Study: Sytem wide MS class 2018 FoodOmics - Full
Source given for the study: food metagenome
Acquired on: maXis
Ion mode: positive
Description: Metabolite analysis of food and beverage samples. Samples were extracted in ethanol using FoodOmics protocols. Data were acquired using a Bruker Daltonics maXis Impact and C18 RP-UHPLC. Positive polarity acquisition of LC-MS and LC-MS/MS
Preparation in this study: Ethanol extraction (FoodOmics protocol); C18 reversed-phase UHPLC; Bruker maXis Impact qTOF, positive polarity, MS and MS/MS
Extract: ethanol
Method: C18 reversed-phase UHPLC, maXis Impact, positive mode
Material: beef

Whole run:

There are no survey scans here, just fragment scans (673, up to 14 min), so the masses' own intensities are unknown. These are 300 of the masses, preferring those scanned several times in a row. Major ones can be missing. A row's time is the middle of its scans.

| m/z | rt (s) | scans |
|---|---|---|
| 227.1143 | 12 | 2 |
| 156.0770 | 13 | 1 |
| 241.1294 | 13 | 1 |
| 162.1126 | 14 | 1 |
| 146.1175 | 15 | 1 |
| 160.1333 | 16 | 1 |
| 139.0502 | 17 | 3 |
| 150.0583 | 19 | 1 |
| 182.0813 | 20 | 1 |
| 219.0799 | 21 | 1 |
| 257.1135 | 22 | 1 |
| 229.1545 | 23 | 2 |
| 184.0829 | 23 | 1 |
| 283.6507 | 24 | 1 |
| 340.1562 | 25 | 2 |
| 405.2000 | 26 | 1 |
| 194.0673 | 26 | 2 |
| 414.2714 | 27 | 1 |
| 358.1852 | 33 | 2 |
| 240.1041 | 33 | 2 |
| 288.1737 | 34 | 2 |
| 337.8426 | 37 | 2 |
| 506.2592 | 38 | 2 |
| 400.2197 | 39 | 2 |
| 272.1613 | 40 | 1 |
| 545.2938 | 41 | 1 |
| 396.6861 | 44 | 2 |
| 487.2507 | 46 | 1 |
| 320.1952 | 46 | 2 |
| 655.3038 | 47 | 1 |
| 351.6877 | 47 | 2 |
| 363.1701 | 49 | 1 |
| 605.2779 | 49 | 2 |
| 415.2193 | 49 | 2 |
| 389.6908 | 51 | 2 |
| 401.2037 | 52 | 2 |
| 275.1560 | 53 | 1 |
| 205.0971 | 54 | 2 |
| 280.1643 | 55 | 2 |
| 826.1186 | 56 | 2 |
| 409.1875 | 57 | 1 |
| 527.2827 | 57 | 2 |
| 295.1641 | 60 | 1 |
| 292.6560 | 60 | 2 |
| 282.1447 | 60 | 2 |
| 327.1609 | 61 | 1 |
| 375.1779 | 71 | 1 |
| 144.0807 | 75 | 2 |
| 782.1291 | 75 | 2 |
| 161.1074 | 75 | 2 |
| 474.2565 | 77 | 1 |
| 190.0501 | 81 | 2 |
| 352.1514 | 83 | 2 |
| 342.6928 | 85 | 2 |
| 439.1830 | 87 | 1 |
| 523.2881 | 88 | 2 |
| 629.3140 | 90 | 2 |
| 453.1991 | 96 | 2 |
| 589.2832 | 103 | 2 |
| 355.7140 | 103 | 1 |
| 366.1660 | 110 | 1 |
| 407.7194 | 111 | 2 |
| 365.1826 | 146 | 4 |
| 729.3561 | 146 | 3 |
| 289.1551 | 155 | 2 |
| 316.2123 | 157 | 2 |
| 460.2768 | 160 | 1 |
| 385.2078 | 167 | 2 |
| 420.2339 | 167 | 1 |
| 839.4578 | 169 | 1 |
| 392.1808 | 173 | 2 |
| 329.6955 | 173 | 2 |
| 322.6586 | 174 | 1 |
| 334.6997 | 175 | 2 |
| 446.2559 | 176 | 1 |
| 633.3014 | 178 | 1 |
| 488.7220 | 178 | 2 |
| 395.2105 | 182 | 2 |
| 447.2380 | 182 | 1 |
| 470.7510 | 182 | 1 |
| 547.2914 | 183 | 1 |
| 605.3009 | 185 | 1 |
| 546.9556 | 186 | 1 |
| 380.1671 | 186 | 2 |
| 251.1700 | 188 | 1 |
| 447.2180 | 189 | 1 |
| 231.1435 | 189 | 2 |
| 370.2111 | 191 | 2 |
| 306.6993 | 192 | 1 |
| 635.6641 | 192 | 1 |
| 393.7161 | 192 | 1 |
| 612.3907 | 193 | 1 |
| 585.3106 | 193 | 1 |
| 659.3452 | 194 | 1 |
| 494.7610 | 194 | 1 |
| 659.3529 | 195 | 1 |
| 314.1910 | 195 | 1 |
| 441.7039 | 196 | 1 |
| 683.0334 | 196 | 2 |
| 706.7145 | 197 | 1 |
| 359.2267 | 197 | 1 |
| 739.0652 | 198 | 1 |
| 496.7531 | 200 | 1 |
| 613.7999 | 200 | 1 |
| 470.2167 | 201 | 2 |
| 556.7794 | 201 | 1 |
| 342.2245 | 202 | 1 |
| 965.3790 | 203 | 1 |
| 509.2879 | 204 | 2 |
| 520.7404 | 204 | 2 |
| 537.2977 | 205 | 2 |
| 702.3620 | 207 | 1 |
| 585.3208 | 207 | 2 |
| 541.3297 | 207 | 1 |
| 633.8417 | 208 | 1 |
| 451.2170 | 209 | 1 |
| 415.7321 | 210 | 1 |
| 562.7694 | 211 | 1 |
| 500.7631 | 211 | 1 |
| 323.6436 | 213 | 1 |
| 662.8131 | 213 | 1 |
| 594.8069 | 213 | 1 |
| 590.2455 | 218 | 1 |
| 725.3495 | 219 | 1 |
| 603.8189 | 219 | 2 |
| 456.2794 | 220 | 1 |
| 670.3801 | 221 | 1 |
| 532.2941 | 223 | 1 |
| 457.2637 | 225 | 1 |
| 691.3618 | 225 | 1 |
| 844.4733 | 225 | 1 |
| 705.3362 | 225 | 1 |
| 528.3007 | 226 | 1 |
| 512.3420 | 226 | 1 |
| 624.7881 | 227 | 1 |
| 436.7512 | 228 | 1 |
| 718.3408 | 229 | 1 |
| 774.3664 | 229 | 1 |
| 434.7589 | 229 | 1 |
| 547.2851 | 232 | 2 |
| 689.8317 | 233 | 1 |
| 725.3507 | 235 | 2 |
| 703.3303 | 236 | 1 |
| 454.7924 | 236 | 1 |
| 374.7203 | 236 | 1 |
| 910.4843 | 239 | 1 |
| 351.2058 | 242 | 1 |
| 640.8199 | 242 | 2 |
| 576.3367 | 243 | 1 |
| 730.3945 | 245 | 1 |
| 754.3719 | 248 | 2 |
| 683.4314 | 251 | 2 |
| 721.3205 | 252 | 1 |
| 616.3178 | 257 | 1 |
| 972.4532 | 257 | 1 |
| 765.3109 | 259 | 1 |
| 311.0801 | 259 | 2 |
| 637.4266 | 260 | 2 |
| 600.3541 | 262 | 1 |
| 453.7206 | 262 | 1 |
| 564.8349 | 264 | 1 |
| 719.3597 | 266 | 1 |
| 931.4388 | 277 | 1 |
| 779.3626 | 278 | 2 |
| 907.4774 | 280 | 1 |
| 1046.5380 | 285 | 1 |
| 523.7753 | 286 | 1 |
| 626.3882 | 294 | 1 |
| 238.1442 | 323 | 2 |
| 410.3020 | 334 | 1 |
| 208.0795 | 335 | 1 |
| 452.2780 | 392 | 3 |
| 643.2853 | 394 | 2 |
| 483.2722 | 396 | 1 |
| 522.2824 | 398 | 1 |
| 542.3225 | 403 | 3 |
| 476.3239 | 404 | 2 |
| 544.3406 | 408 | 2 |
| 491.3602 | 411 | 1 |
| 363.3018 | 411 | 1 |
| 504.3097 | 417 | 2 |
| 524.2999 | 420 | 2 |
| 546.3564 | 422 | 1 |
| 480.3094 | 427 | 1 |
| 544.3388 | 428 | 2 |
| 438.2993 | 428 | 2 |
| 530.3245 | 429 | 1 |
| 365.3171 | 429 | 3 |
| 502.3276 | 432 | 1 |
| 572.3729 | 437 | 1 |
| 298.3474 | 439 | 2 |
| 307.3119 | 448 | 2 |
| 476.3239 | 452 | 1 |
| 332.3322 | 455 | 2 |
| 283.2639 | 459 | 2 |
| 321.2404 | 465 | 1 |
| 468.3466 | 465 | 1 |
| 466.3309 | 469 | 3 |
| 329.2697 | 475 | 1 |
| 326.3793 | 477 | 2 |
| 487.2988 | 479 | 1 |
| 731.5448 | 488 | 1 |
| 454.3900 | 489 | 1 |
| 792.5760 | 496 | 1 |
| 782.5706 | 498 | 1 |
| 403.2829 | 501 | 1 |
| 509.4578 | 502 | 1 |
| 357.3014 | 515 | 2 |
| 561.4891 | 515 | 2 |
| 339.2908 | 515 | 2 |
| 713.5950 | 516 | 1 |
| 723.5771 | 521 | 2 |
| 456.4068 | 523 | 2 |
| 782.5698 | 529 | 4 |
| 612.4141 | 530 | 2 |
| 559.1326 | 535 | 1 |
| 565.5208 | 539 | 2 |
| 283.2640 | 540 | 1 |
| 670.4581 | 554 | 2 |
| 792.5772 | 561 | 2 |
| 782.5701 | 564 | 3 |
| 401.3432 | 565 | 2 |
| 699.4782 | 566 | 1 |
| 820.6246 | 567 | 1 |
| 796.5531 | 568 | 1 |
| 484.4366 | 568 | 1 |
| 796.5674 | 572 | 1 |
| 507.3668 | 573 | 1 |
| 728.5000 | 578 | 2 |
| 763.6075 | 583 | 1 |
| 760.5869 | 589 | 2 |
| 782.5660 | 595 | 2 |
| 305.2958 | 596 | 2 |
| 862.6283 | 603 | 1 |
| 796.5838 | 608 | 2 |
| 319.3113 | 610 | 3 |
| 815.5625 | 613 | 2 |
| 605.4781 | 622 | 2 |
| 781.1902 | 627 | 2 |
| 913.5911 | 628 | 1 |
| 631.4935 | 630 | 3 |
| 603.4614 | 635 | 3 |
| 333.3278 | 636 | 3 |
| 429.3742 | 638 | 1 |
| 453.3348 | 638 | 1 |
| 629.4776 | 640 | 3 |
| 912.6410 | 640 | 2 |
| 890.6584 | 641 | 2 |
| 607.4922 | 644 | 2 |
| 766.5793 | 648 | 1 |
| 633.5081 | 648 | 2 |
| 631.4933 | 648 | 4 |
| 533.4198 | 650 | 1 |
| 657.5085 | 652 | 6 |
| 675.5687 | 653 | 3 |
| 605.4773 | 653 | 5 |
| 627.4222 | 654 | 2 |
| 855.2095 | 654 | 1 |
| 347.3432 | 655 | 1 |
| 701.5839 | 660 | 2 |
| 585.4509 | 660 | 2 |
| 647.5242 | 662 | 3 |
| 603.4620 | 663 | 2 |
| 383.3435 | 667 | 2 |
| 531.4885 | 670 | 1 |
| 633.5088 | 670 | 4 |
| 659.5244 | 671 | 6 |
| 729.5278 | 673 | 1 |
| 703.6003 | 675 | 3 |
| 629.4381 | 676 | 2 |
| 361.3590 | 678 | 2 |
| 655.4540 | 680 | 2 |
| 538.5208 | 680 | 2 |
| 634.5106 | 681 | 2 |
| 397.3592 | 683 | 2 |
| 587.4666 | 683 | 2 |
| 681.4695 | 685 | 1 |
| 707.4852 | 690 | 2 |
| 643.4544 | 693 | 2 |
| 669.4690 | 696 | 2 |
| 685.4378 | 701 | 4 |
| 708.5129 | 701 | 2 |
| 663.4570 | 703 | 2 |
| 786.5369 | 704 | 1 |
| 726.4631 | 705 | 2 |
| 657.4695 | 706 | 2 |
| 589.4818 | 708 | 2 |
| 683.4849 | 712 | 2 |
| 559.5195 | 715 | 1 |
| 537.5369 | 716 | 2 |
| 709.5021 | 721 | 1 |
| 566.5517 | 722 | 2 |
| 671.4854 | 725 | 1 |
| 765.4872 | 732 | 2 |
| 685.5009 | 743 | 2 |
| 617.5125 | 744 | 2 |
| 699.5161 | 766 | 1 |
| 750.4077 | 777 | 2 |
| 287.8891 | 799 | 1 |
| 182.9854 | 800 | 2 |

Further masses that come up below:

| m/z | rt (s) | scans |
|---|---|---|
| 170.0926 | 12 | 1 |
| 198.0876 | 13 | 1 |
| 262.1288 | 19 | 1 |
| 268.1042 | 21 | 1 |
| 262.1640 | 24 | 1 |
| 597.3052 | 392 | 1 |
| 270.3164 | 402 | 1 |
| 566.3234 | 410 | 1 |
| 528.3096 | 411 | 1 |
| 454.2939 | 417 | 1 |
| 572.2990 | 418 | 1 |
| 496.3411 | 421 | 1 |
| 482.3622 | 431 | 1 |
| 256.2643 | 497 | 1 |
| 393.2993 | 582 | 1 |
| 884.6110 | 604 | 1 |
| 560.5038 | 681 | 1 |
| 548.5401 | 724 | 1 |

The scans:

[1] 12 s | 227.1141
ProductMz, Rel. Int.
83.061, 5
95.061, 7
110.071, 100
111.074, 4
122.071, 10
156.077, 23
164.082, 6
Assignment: Putatively Carnosine (C9H14N4O3, [M+H]+): OC(=O)C(Cc1cnc[nH]1)N=C(O)CCN. Compound class: Peptidomimetics.
Fragment ions:
- 83.061 C4H7N2+ (piece *Cc1cnc[nH]1)
- 95.061 C5H7N2+
- 110.071 C5H8N3+ histidine immonium
- 122.071 C6H8N3+
- 156.077 C6H10N3O2+ loss of C3H5NO
- 164.082 C8H10N3O+ loss of CH5NO2

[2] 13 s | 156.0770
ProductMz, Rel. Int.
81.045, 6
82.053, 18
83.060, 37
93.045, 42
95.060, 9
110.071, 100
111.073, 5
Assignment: [M+H]+, C6H9N3O2, NC(Cc1cnc[nH]1)C(=O)O, histidine [level 2]. Belongs to Organic acids and derivatives / Carboxylic acids and derivatives.
Fragment ions:
- 83.060 C4H7N2+ (piece *Cc1cnc[nH]1)
- 93.045 C5H5N2+ loss of CH5NO2
- 95.060 C5H7N2+ loss of CH3NO2
- 110.071 C5H8N3+ histidine immonium

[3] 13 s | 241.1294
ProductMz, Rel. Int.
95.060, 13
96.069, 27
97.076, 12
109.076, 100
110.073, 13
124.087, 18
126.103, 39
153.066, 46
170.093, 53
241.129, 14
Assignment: C10H16N4O3, seen as [M+H]+. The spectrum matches Anserine, Cn1cncc1CC(NC(=O)CCN)C(=O)O (MSI level 2). Compound class: Peptidomimetics.
Fragment ions:
- 95.060 C5H7N2+ (piece *Cc1cncn1C)
- 97.076 C5H9N2+ (piece *Cc1cncn1C)
- 109.076 C6H9N2+
- 124.087 C6H10N3+
- 126.103 C6H12N3+
- 153.066 C7H9N2O2+ (piece *C(Cc1cncn1C)C(=O)O)
- 170.093 C7H12N3O2+ (piece *NC(Cc1cncn1C)C(=O)O)
- 241.129 C10H17N4O3+ precursor

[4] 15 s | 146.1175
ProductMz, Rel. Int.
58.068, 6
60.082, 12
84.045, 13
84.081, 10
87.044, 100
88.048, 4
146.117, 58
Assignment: Tentatively Acetylcholine, CC(=O)OCC[N+](C)(C)C (C7H16NO2, [M]+). Estimated probability 0.56.
Ranked candidates for C7H16NO2 [M]+:
- Acetylcholine, CC(=O)OCC[N+](C)(C)C: 0.56
- Deoxycarnitine, C[N+](C)(C)CCCC(=O)O: 0.09
- something else: 0.35
Fragment ions:
- 84.045 C4H6NO+
- 84.081 C5H10N+ loss of C2H6O2
- 87.044 C4H7O2+ loss of C3H9N
- 146.117 C7H16NO2+ precursor

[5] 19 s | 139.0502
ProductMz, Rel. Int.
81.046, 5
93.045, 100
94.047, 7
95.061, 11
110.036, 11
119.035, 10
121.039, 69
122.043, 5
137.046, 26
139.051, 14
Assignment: Likely Urocanic acid, O=C(O)C=Cc1cnc[nH]1 (C6H6N2O2, [M+H]+). Estimated probability 0.83. Likely class: Azoles.
Ranked candidates for C6H6N2O2 [M+H]+:
- Urocanic acid, O=C(O)C=Cc1cnc[nH]1: 0.83
- 2-(1H-pyrimidin-6-ylidene)acetic acid, O=C(O)C=C1C=CN=CN1: 0.06
- something else: 0.11
Fragment ions:
- 93.045 C5H5N2+ loss of CH2O2
- 95.061 C5H7N2+ loss of CO2
- 121.039 C6H5N2O+ loss of H2O

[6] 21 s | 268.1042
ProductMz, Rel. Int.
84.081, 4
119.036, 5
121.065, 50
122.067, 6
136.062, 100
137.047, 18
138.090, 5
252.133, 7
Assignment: Likely Adenosine, Nc1ncnc2c1ncn2C1OC(CO)C(O)C1O (C10H13N5O4, [M+H]+). Estimated probability 0.82. Likely class: Purine nucleosides.
Ranked candidates for C10H13N5O4 [M+H]+:
- Adenosine, Nc1ncnc2c1ncn2C1OC(CO)C(O)C1O: 0.82
- something else: 0.18
Fragment ions:
- 84.081 C5H10N+
- 119.036 C5H3N4+
- 136.062 C5H6N5+ protonated adenine
- 137.047 C5H5N4O+

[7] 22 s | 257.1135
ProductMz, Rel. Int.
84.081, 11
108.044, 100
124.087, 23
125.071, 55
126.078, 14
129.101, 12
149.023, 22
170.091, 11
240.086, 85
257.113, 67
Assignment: Tentatively 1-(beta-Ribofuranosyl)-1,4-dihydronicotinamide, NC(=O)C1=CN(C2OC(CO)C(O)C2O)C=CC1 (C11H16N2O5, [M+H]+). Estimated probability 0.54.
Ranked candidates for C11H16N2O5 [M+H]+:
- 1-(beta-Ribofuranosyl)-1,4-dihydronicotinamide, NC(=O)C1=CN(C2OC(CO)C(O)C2O)C=CC1: 0.54
- NC(=O)C1=CN(C2(O)COC(CO)C2O)C=CC1: 0.03
- something else: 0.43
Fragment ions:
- 84.081 C5H10N+
- 108.044 C6H6NO+
- 125.071 C6H9N2O+
- 129.101 C6H13N2O+
- 149.023 C8H5O3+
- 240.086 C11H14NO5+ loss of NH3
- 257.113 C11H17N2O5+ precursor

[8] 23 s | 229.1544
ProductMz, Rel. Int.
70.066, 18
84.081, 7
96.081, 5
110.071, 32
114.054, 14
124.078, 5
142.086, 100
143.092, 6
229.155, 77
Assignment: Likely Tmap, CC(C(=O)N1CCCC1C(=O)[O-])[N+](C)(C)C (C11H21N2O3, [M]+). Estimated probability 0.76.
Ranked candidates for C11H20N2O3 [M]+:
- Tmap, CC(C(=O)N1CCCC1C(=O)[O-])[N+](C)(C)C: 0.76
- something else: 0.24
Fragment ions:
- 70.066 C4H8N+ pyrrolinium (proline/pyrrolidine immonium)
- 84.081 C5H10N+
- 96.081 C6H10N+
- 142.086 C7H12NO2+ loss of C4H9NO
- 229.155 C11H21N2O3+ precursor

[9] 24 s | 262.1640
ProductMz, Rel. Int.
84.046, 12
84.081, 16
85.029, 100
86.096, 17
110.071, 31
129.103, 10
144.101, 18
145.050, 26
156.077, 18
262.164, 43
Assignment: acylcarnitine; CAR 5:0;O; C12H23NO5; [M+H]+.
Fragment ions:
- 84.081 C5H10N+
- 85.029 C4H5O2+
- 86.096 C5H12N+
- 145.050 C6H9O4+
- 262.164 C12H24NO5+ precursor

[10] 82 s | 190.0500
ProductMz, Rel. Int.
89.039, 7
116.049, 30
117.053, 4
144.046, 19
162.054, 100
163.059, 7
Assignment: C10H7NO3, seen as [M+H]+. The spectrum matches Kynurenic acid, [nH]1c(C(=O)O)cc(=O)c2ccccc12 (MSI level 2). Class: Quinolines and derivatives.
Fragment ions:
- 89.039 C7H5+
- 116.049 C8H6N+ loss of C2H2O3
- 162.054 C9H8NO2+ loss of CO

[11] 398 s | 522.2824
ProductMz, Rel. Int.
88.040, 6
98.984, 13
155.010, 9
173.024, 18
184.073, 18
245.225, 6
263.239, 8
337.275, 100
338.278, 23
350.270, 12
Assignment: Probably LPS 18:2, C24H44NO9P, as [M+H]+. Estimated probability 0.71.
Fragment ions:
- 88.040 C3H6NO2+
- 98.984 H4O4P+
- 184.073 C5H15NO4P+
- 337.275 C21H37O3+
- 350.270 C21H36NO3+

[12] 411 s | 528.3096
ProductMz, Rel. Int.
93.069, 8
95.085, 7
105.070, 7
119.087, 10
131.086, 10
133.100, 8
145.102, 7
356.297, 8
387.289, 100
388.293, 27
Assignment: lysophosphatidylethanolamine; LPE 22:5; C27H46NO7P; [M+H]+.
Fragment ions:
- 93.069 C7H9+
- 95.085 C7H11+
- 105.070 C8H9+
- 119.087 C9H11+
- 131.086 C10H11+
- 145.102 C11H13+
- 356.297 C24H38NO+
- 387.289 C25H39O3+

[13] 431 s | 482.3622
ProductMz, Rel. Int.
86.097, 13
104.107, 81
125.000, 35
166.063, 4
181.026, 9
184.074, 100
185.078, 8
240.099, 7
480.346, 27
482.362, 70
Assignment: Tentative: LPC O-16:0 (C24H52NO6P, [M+H]+). Belongs to ether lysophosphatidylcholine.
Fragment ions:
- 86.097 C5H12N+
- 104.107 C5H14NO+
- 125.000 C2H6O4P+
- 166.063 C5H13NO3P+
- 184.074 C5H15NO4P+
- 482.362 C24H53NO6P+ precursor

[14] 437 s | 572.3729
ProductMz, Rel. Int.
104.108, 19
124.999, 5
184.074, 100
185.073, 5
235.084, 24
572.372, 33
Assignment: lysophosphatidylcholine; LPC 22:4; C30H54NO7P; [M+H]+.
Fragment ions:
- 104.108 C5H14NO+
- 184.074 C5H15NO4P+
- 235.084 C12H13NO4+•
- 572.372 C30H55NO7P+ precursor

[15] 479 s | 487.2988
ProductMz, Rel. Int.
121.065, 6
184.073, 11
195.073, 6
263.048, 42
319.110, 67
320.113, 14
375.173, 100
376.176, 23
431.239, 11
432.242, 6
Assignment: Tentatively CC(C)(C)c1cc2c(c(C(C)(C)C)c1)OP(=O)(O)Oc1c(cc(C(C)(C)C)cc1C(C)(C)C)C2 (C29H43O4P, [M+H]+). Estimated probability 0.57. Likely class: Organic phosphoric acids and derivatives.
Ranked candidates for C29H43O4P [M+H]+:
- CC(C)(C)c1cc2c(c(C(C)(C)C)c1)OP(=O)(O)Oc1c(cc(C(C)(C)C)cc1C(C)(C)C)C2: 0.57
- something else: 0.43
Fragment ions:
- 121.065 C8H9O+
- 263.048 C13H12O4P+
- 319.110 C17H20O4P+
- 375.173 C21H28O4P+

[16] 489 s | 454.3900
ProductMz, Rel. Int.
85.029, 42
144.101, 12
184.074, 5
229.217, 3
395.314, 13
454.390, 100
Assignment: Fragments are those of a acylcarnitine. Mass fits CAR 20:1, C27H51NO4, as [M+H]+.
Fragment ions:
- 85.029 C4H5O2+
- 144.101 C7H14NO2+
- 229.217 C14H29O2+
- 454.390 C27H52NO4+ precursor

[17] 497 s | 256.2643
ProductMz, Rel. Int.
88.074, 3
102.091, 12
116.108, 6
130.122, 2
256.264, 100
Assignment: Tentatively Palmitamide, CCCCCCCCCCCCCCCC(N)=O or a related isomer (C16H33NO, [M+H]+). Estimated probability 0.67. Likely class: Fatty Acyls.
Ranked candidates for C16H33NO [M+H]+:
- Palmitamide, CCCCCCCCCCCCCCCC(N)=O: 0.49
- N-methylpentadecanamide, CCCCCCCCCCCCCCC(=O)NC: 0.05
- something else: 0.46
Fragment ions:
- 102.091 C5H12NO+
- 116.108 C6H14NO+
- 130.122 C7H16NO+
- 256.264 C16H34NO+ precursor

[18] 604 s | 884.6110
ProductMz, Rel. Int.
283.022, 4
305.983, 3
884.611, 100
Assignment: Probably Hex2Cer 34:1;O2, C46H87NO13, as [M+Na]+. This scan alone may not settle the call. Estimated probability 0.76.
Fragment ions:
- 305.983 C7H7NaO12+•
- 884.611 C46H87NNaO13+ precursor

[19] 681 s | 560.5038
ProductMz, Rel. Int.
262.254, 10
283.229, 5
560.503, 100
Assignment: Probably Cer 34:1;O2, C34H67NO3, as [M+Na]+. Another ion of the same compound would help confirm this. Estimated probability 0.73.
Fragment ions:
- 262.254 C18H32N+
- 283.229 C17H31O3+
- 560.503 C34H67NNaO3+ precursor

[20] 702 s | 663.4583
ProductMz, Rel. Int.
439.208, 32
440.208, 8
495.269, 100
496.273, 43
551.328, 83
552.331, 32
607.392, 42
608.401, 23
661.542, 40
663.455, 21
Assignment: Level 2: Tris(2,4-di-tert-butylphenyl)phosphate | C42H63O4P | [M+H]+ | CC(C)(C)c1ccc(OP(=O)(Oc2ccc(C(C)(C)C)cc2C(C)(C)C)Oc2ccc(C(C)(C)C)cc2C(C)(C)C)c(C(C)(C)C)c1. (Organic phosphoric acids and derivatives).
Fragment ions:
- 495.269 C30H40O4P+
- 551.328 C34H48O4P+
- 607.392 C38H56O4P+ loss of C4H8
- 608.401 C38H57O4P+•
- 663.455 C42H64O4P+ precursor

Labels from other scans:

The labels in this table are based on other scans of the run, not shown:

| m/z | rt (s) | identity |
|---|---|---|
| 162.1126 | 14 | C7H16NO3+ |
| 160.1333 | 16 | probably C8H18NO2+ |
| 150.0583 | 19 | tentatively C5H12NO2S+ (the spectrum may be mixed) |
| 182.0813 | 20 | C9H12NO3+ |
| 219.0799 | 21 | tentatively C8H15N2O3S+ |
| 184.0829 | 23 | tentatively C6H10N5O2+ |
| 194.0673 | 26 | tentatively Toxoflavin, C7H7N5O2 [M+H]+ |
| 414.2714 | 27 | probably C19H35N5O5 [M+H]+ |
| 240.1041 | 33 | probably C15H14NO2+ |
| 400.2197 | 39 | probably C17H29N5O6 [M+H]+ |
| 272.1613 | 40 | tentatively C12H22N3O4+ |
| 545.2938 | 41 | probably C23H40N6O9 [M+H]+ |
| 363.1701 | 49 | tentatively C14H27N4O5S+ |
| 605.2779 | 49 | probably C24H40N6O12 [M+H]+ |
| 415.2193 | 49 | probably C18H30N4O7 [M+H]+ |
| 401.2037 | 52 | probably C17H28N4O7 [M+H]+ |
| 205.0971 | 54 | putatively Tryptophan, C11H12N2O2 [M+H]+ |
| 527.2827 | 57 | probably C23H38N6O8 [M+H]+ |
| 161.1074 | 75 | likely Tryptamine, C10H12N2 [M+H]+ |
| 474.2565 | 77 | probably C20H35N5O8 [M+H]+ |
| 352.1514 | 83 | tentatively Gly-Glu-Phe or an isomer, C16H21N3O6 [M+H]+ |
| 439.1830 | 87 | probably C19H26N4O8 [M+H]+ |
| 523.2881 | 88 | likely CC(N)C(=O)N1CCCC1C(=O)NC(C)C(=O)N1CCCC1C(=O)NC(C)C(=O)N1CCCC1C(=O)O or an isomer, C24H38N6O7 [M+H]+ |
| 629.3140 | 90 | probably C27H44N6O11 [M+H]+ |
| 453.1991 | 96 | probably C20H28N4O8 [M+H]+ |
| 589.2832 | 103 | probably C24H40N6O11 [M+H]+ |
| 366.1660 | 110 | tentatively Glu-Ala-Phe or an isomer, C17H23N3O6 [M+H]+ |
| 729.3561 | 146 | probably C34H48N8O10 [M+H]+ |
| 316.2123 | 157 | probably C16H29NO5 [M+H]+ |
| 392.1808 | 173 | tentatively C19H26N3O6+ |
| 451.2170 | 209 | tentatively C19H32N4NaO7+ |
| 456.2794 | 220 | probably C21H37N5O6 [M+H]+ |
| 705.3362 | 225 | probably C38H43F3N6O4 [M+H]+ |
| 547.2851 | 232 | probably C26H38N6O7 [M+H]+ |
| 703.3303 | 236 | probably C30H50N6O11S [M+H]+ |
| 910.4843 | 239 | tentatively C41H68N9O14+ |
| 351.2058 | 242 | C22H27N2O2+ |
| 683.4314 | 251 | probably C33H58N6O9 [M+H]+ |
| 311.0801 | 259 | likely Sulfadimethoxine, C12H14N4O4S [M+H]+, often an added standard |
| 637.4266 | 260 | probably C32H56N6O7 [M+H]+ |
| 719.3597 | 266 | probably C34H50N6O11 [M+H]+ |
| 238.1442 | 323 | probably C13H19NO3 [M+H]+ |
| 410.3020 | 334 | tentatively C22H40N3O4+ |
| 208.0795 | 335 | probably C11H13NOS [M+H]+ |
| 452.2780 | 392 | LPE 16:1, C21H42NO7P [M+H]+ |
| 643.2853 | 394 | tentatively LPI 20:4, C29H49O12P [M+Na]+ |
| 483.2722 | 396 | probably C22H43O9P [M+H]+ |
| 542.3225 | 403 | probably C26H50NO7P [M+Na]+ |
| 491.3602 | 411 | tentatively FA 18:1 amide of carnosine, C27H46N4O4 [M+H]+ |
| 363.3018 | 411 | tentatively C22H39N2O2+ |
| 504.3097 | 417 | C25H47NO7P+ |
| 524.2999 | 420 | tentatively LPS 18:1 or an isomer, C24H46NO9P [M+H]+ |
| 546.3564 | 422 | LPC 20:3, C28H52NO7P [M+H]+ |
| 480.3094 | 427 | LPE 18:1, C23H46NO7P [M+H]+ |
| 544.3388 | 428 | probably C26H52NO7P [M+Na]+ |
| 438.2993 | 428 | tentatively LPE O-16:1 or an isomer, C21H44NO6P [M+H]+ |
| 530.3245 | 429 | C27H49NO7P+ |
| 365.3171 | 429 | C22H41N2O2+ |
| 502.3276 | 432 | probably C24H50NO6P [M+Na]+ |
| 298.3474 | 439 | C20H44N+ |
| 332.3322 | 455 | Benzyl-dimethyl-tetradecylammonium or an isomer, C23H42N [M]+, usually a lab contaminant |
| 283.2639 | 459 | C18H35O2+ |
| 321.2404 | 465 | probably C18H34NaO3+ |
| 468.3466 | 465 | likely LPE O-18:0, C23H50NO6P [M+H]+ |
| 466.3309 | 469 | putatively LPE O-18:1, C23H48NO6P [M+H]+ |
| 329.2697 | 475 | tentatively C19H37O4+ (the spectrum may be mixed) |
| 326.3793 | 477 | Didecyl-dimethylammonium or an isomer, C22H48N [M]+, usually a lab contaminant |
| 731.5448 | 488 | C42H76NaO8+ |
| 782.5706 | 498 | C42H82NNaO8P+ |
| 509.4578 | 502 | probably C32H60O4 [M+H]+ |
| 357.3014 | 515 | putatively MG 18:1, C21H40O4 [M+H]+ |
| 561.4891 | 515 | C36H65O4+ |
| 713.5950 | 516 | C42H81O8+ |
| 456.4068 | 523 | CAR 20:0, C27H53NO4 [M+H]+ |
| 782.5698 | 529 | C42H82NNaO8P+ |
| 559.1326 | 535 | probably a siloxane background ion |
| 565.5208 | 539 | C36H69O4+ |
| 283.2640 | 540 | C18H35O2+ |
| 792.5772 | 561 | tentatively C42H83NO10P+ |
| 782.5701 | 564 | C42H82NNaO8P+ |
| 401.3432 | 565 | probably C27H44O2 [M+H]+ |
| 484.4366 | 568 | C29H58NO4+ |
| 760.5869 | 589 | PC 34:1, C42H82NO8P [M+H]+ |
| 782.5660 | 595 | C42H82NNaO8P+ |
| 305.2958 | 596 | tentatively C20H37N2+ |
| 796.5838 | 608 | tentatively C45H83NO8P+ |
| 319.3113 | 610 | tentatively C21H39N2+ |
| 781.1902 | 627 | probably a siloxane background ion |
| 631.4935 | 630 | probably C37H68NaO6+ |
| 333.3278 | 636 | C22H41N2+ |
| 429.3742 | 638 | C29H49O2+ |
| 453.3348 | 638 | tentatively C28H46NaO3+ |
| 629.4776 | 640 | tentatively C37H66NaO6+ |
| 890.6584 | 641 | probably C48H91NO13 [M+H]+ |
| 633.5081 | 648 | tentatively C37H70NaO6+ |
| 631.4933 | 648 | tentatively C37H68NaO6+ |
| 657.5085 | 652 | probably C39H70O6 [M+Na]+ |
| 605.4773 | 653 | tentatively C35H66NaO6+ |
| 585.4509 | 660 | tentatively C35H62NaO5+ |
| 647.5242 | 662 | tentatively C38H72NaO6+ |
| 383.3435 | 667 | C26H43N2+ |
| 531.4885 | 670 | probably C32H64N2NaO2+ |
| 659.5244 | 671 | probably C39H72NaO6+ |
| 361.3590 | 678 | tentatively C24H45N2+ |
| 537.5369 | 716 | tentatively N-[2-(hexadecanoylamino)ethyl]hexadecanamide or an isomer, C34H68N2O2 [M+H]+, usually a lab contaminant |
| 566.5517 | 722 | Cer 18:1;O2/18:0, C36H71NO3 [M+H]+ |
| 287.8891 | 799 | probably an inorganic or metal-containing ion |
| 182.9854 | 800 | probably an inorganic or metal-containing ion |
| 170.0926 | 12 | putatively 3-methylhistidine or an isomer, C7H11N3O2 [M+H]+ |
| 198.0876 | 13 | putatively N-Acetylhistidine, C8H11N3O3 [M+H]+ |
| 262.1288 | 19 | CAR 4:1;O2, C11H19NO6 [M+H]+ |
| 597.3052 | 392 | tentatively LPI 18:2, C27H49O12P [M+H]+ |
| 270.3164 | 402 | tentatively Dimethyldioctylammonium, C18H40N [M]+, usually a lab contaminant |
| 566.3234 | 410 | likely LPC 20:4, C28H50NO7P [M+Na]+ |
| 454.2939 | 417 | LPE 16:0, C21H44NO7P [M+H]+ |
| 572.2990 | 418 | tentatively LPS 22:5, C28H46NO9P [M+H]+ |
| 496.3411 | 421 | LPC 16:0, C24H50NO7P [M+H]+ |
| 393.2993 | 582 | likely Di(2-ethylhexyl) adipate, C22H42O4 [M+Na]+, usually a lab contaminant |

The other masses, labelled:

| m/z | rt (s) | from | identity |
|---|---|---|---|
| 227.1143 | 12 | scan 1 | putatively Carnosine, C9H14N4O3 [M+H]+ |
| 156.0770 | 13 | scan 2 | putatively histidine, C6H9N3O2 [M+H]+ |
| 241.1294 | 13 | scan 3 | putatively Anserine, C10H16N4O3 [M+H]+ |
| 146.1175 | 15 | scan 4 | tentatively Acetylcholine, C7H16NO2 [M]+ |
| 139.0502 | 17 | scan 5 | likely Urocanic acid, C6H6N2O2 [M+H]+ |
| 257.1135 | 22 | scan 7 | tentatively 1-(beta-Ribofuranosyl)-1,4-dihydronicotinamide, C11H16N2O5 [M+H]+ |
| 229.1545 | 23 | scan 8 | likely Tmap, C11H21N2O3 [M]+ |
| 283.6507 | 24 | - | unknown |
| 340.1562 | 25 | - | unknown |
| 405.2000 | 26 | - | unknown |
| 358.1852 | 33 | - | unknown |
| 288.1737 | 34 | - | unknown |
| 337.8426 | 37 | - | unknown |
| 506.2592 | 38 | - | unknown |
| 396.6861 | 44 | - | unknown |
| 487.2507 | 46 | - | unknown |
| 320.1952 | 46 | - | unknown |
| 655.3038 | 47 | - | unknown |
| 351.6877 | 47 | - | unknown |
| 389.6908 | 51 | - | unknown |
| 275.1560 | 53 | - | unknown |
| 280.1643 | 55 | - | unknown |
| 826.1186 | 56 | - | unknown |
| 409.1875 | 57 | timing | probably [2M+H]+ of the molecule that gives 205.0971 (putatively Tryptophan) |
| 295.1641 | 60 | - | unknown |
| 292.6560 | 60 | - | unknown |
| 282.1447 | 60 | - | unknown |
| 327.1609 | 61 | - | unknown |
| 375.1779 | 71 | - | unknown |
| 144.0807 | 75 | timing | probably [M+H-NH3]+ of the molecule that gives 161.1074 (likely Tryptamine) |
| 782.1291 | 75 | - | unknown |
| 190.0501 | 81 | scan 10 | putatively Kynurenic acid, C10H7NO3 [M+H]+ |
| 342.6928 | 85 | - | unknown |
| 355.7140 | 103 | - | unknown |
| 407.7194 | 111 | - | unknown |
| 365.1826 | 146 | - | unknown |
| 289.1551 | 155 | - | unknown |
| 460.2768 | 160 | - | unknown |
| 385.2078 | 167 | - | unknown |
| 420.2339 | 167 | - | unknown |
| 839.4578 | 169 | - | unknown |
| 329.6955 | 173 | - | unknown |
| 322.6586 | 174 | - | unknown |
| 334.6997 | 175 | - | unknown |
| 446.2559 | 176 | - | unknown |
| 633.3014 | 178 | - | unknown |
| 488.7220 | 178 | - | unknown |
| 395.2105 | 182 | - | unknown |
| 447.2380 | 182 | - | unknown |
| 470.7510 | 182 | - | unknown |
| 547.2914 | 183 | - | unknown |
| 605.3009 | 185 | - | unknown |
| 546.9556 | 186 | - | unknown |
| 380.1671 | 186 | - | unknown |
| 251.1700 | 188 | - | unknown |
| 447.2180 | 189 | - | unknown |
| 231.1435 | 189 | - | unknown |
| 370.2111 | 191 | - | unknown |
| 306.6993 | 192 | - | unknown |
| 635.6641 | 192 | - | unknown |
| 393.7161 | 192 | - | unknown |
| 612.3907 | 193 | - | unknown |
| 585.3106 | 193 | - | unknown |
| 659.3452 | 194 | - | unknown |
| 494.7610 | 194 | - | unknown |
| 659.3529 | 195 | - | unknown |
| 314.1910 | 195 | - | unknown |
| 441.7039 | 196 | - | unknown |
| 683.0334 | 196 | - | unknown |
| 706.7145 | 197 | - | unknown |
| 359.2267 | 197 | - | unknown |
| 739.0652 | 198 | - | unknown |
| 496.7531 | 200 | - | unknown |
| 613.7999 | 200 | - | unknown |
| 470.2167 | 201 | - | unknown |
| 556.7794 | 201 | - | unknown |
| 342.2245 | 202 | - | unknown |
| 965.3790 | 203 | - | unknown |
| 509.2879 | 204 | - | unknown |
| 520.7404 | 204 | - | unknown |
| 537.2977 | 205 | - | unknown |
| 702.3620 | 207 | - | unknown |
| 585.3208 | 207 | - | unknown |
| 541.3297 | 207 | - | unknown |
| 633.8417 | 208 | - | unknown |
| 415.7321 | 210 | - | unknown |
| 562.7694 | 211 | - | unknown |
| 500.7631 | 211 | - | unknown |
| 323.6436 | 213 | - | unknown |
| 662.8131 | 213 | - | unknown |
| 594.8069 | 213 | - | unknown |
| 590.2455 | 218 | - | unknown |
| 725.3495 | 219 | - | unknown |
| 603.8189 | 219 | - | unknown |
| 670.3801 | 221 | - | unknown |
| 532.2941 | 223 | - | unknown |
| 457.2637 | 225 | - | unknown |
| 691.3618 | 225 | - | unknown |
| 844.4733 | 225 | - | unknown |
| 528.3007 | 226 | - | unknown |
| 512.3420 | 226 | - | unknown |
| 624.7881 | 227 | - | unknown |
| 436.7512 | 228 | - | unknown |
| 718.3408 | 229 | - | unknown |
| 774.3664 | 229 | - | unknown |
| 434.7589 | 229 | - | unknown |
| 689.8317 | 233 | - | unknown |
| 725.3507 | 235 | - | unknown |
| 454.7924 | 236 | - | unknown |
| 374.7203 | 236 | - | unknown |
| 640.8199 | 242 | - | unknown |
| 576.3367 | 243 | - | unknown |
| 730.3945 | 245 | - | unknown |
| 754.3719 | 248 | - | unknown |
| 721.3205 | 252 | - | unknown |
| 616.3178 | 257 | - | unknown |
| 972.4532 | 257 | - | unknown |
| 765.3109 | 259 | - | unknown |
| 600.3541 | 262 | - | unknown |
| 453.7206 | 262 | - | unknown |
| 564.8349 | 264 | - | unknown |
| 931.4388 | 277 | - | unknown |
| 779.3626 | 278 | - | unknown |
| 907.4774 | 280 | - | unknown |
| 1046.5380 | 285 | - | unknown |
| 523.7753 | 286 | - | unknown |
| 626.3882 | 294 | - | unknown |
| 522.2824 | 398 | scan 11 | likely LPS 18:2, C24H44NO9P [M+H]+ |
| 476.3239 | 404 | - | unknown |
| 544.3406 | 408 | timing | probably [M+H]+ of the molecule that gives 566.3234 (likely LPC 20:4) |
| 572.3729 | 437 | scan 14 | LPC 22:4, C30H54NO7P [M+H]+ |
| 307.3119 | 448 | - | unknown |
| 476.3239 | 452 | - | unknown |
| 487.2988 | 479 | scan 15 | tentatively CC(C)(C)c1cc2c(c(C(C)(C)C)c1)OP(=O)(O)Oc1c(cc(C(C)(C)C)cc1C(C)(C)C)C2, C29H43O4P [M+H]+, usually a lab contaminant |
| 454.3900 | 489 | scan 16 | CAR 20:1, C27H51NO4 [M+H]+ |
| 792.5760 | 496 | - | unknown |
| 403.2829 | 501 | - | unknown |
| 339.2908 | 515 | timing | probably [M+H-H2O]+ of the molecule that gives 357.3014 (putatively MG 18:1) |
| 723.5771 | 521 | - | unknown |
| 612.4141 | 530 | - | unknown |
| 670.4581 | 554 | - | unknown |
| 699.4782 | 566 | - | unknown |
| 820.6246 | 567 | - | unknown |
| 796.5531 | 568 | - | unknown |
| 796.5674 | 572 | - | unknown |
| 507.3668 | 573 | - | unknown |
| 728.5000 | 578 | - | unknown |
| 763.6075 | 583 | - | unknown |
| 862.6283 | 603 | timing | probably [M+H]+ of the molecule that gives 884.6110 (likely Hex2Cer 34:1;O2) |
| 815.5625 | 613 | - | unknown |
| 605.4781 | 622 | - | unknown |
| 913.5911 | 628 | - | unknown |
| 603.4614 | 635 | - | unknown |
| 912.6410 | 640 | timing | probably [M+Na]+ of the molecule that gives 890.6584 (C48H91NO13) |
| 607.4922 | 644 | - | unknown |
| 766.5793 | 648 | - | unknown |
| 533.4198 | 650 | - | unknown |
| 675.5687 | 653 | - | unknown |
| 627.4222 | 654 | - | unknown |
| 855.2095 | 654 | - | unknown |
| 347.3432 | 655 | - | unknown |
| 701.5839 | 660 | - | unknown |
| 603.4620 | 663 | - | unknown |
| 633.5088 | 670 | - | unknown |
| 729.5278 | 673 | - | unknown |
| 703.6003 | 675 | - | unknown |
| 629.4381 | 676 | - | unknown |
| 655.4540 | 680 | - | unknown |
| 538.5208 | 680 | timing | probably [M+H]+ of the molecule that gives 560.5038 (likely Cer 34:1;O2) |
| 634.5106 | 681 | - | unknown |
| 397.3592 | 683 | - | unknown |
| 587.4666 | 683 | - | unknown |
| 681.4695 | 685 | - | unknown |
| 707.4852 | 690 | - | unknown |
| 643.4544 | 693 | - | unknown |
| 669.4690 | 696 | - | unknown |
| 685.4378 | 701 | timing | probably [M+Na]+ of the molecule that gives 663.4570 (putatively Tris(2,4-di-tert-butylphenyl)phosphate), usually a lab contaminant |
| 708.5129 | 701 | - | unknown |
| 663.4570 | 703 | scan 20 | putatively Tris(2,4-di-tert-butylphenyl)phosphate, C42H63O4P [M+H]+, usually a lab contaminant |
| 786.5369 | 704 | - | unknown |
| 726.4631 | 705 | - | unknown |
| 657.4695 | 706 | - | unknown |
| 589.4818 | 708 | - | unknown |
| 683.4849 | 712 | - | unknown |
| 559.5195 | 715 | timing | probably [M+Na]+ of the molecule that gives 537.5369 (tentatively N-[2-(hexadecanoylamino)ethyl]hexadecanamide or an isomer), usually a lab contaminant |
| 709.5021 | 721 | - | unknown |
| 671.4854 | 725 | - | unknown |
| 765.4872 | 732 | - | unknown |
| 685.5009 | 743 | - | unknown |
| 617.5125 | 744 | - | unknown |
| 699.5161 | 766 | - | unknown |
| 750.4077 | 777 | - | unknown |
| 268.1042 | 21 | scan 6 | likely Adenosine, C10H13N5O4 [M+H]+ |
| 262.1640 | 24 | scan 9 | CAR 5:0;O, C12H23NO5 [M+H]+ |
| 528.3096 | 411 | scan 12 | LPE 22:5, C27H46NO7P [M+H]+ |
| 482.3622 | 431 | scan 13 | tentatively LPC O-16:0 or an isomer, C24H52NO6P [M+H]+ |
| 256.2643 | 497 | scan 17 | tentatively Palmitamide or an isomer, C16H33NO [M+H]+, usually a lab contaminant |
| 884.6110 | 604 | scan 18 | likely Hex2Cer 34:1;O2, C46H87NO13 [M+Na]+ |
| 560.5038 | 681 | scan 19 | likely Cer 34:1;O2, C34H67NO3 [M+Na]+ |
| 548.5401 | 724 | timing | probably [M+H-H2O]+ of the molecule that gives 566.5517 (Cer 18:1;O2/18:0) |

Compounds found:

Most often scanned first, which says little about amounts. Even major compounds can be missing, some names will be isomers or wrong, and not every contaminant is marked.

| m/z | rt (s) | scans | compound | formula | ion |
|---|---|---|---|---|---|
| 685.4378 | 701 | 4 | putatively Tris(2,4-di-tert-butylphenyl)phosphate, usually a lab contaminant | C42H63O4P | probably [M+Na]+ |
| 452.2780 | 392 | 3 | LPE 16:1 | C21H42NO7P | [M+H]+ |
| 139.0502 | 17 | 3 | likely Urocanic acid | C6H6N2O2 | [M+H]+ |
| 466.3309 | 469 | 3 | putatively LPE O-18:1 | C23H48NO6P | [M+H]+ |
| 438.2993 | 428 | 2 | tentatively LPE O-16:1 or an isomer | C21H44NO6P | [M+H]+ |
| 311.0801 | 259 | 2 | likely Sulfadimethoxine, often an added standard | C12H14N4O4S | [M+H]+ |
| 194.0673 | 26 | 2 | tentatively Toxoflavin | C7H7N5O2 | [M+H]+ |
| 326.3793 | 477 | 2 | Didecyl-dimethylammonium or an isomer, usually a lab contaminant | C22H48N | [M]+ |
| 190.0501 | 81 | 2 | putatively Kynurenic acid | C10H7NO3 | [M+H]+ |
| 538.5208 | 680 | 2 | likely Cer 34:1;O2 | C34H67NO3 | probably [M+H]+ |
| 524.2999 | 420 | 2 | tentatively LPS 18:1 or an isomer | C24H46NO9P | [M+H]+ |
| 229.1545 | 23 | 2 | likely Tmap | C11H21N2O3 | [M]+ |
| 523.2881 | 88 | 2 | likely CC(N)C(=O)N1CCCC1C(=O)NC(C)C(=O)N1CCCC1C(=O)NC(C)C(=O)N1CCCC1C(=O)O or an isomer | C24H38N6O7 | [M+H]+ |
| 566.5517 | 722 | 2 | Cer 18:1;O2/18:0 | C36H71NO3 | [M+H]+ |
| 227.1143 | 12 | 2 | putatively Carnosine | C9H14N4O3 | [M+H]+ |
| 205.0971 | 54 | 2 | putatively Tryptophan | C11H12N2O2 | [M+H]+ |
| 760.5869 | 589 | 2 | PC 34:1 | C42H82NO8P | [M+H]+ |
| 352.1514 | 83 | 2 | tentatively Gly-Glu-Phe or an isomer | C16H21N3O6 | [M+H]+ |
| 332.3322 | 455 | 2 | Benzyl-dimethyl-tetradecylammonium or an isomer, usually a lab contaminant | C23H42N | [M]+ |
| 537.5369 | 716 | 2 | tentatively N-[2-(hexadecanoylamino)ethyl]hexadecanamide or an isomer, usually a lab contaminant | C34H68N2O2 | [M+H]+ |
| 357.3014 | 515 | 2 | putatively MG 18:1 | C21H40O4 | [M+H]+ |
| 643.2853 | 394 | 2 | tentatively LPI 20:4 | C29H49O12P | [M+Na]+ |
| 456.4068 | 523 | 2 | CAR 20:0 | C27H53NO4 | [M+H]+ |
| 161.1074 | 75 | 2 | likely Tryptamine | C10H12N2 | [M+H]+ |
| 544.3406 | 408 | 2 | likely LPC 20:4 | C28H50NO7P | probably [M+H]+ |
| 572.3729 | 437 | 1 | LPC 22:4 | C30H54NO7P | [M+H]+ |
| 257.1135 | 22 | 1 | tentatively 1-(beta-Ribofuranosyl)-1,4-dihydronicotinamide | C11H16N2O5 | [M+H]+ |
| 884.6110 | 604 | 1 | likely Hex2Cer 34:1;O2 | C46H87NO13 | [M+Na]+ |
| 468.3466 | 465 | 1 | likely LPE O-18:0 | C23H50NO6P | [M+H]+ |
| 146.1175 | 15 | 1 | tentatively Acetylcholine | C7H16NO2 | [M]+ |
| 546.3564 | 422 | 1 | LPC 20:3 | C28H52NO7P | [M+H]+ |
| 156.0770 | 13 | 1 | putatively histidine | C6H9N3O2 | [M+H]+ |
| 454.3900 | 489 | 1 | CAR 20:1 | C27H51NO4 | [M+H]+ |
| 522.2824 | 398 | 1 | likely LPS 18:2 | C24H44NO9P | [M+H]+ |
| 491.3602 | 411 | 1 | tentatively FA 18:1 amide of carnosine | C27H46N4O4 | [M+H]+ |
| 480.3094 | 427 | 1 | LPE 18:1 | C23H46NO7P | [M+H]+ |
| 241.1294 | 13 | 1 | putatively Anserine | C10H16N4O3 | [M+H]+ |
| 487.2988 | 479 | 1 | tentatively CC(C)(C)c1cc2c(c(C(C)(C)C)c1)OP(=O)(O)Oc1c(cc(C(C)(C)C)cc1C(C)(C)C)C2, usually a lab contaminant | C29H43O4P | [M+H]+ |
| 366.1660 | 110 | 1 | tentatively Glu-Ala-Phe or an isomer | C17H23N3O6 | [M+H]+ |
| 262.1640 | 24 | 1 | CAR 5:0;O | C12H23NO5 | [M+H]+ |
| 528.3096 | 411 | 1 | LPE 22:5 | C27H46NO7P | [M+H]+ |
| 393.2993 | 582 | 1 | likely Di(2-ethylhexyl) adipate, usually a lab contaminant | C22H42O4 | [M+Na]+ |
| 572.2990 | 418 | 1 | tentatively LPS 22:5 | C28H46NO9P | [M+H]+ |
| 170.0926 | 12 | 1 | putatively 3-methylhistidine or an isomer | C7H11N3O2 | [M+H]+ |
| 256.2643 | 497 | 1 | tentatively Palmitamide or an isomer, usually a lab contaminant | C16H33NO | [M+H]+ |
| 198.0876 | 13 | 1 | putatively N-Acetylhistidine | C8H11N3O3 | [M+H]+ |
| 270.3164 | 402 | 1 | tentatively Dimethyldioctylammonium, usually a lab contaminant | C18H40N | [M]+ |
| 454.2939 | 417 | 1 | LPE 16:0 | C21H44NO7P | [M+H]+ |
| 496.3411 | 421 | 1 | LPC 16:0 | C24H50NO7P | [M+H]+ |
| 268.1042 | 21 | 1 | likely Adenosine | C10H13N5O4 | [M+H]+ |
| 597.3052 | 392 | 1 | tentatively LPI 18:2 | C27H49O12P | [M+H]+ |
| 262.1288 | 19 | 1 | CAR 4:1;O2 | C11H19NO6 | [M+H]+ |
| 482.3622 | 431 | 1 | tentatively LPC O-16:0 or an isomer | C24H52NO6P | [M+H]+ |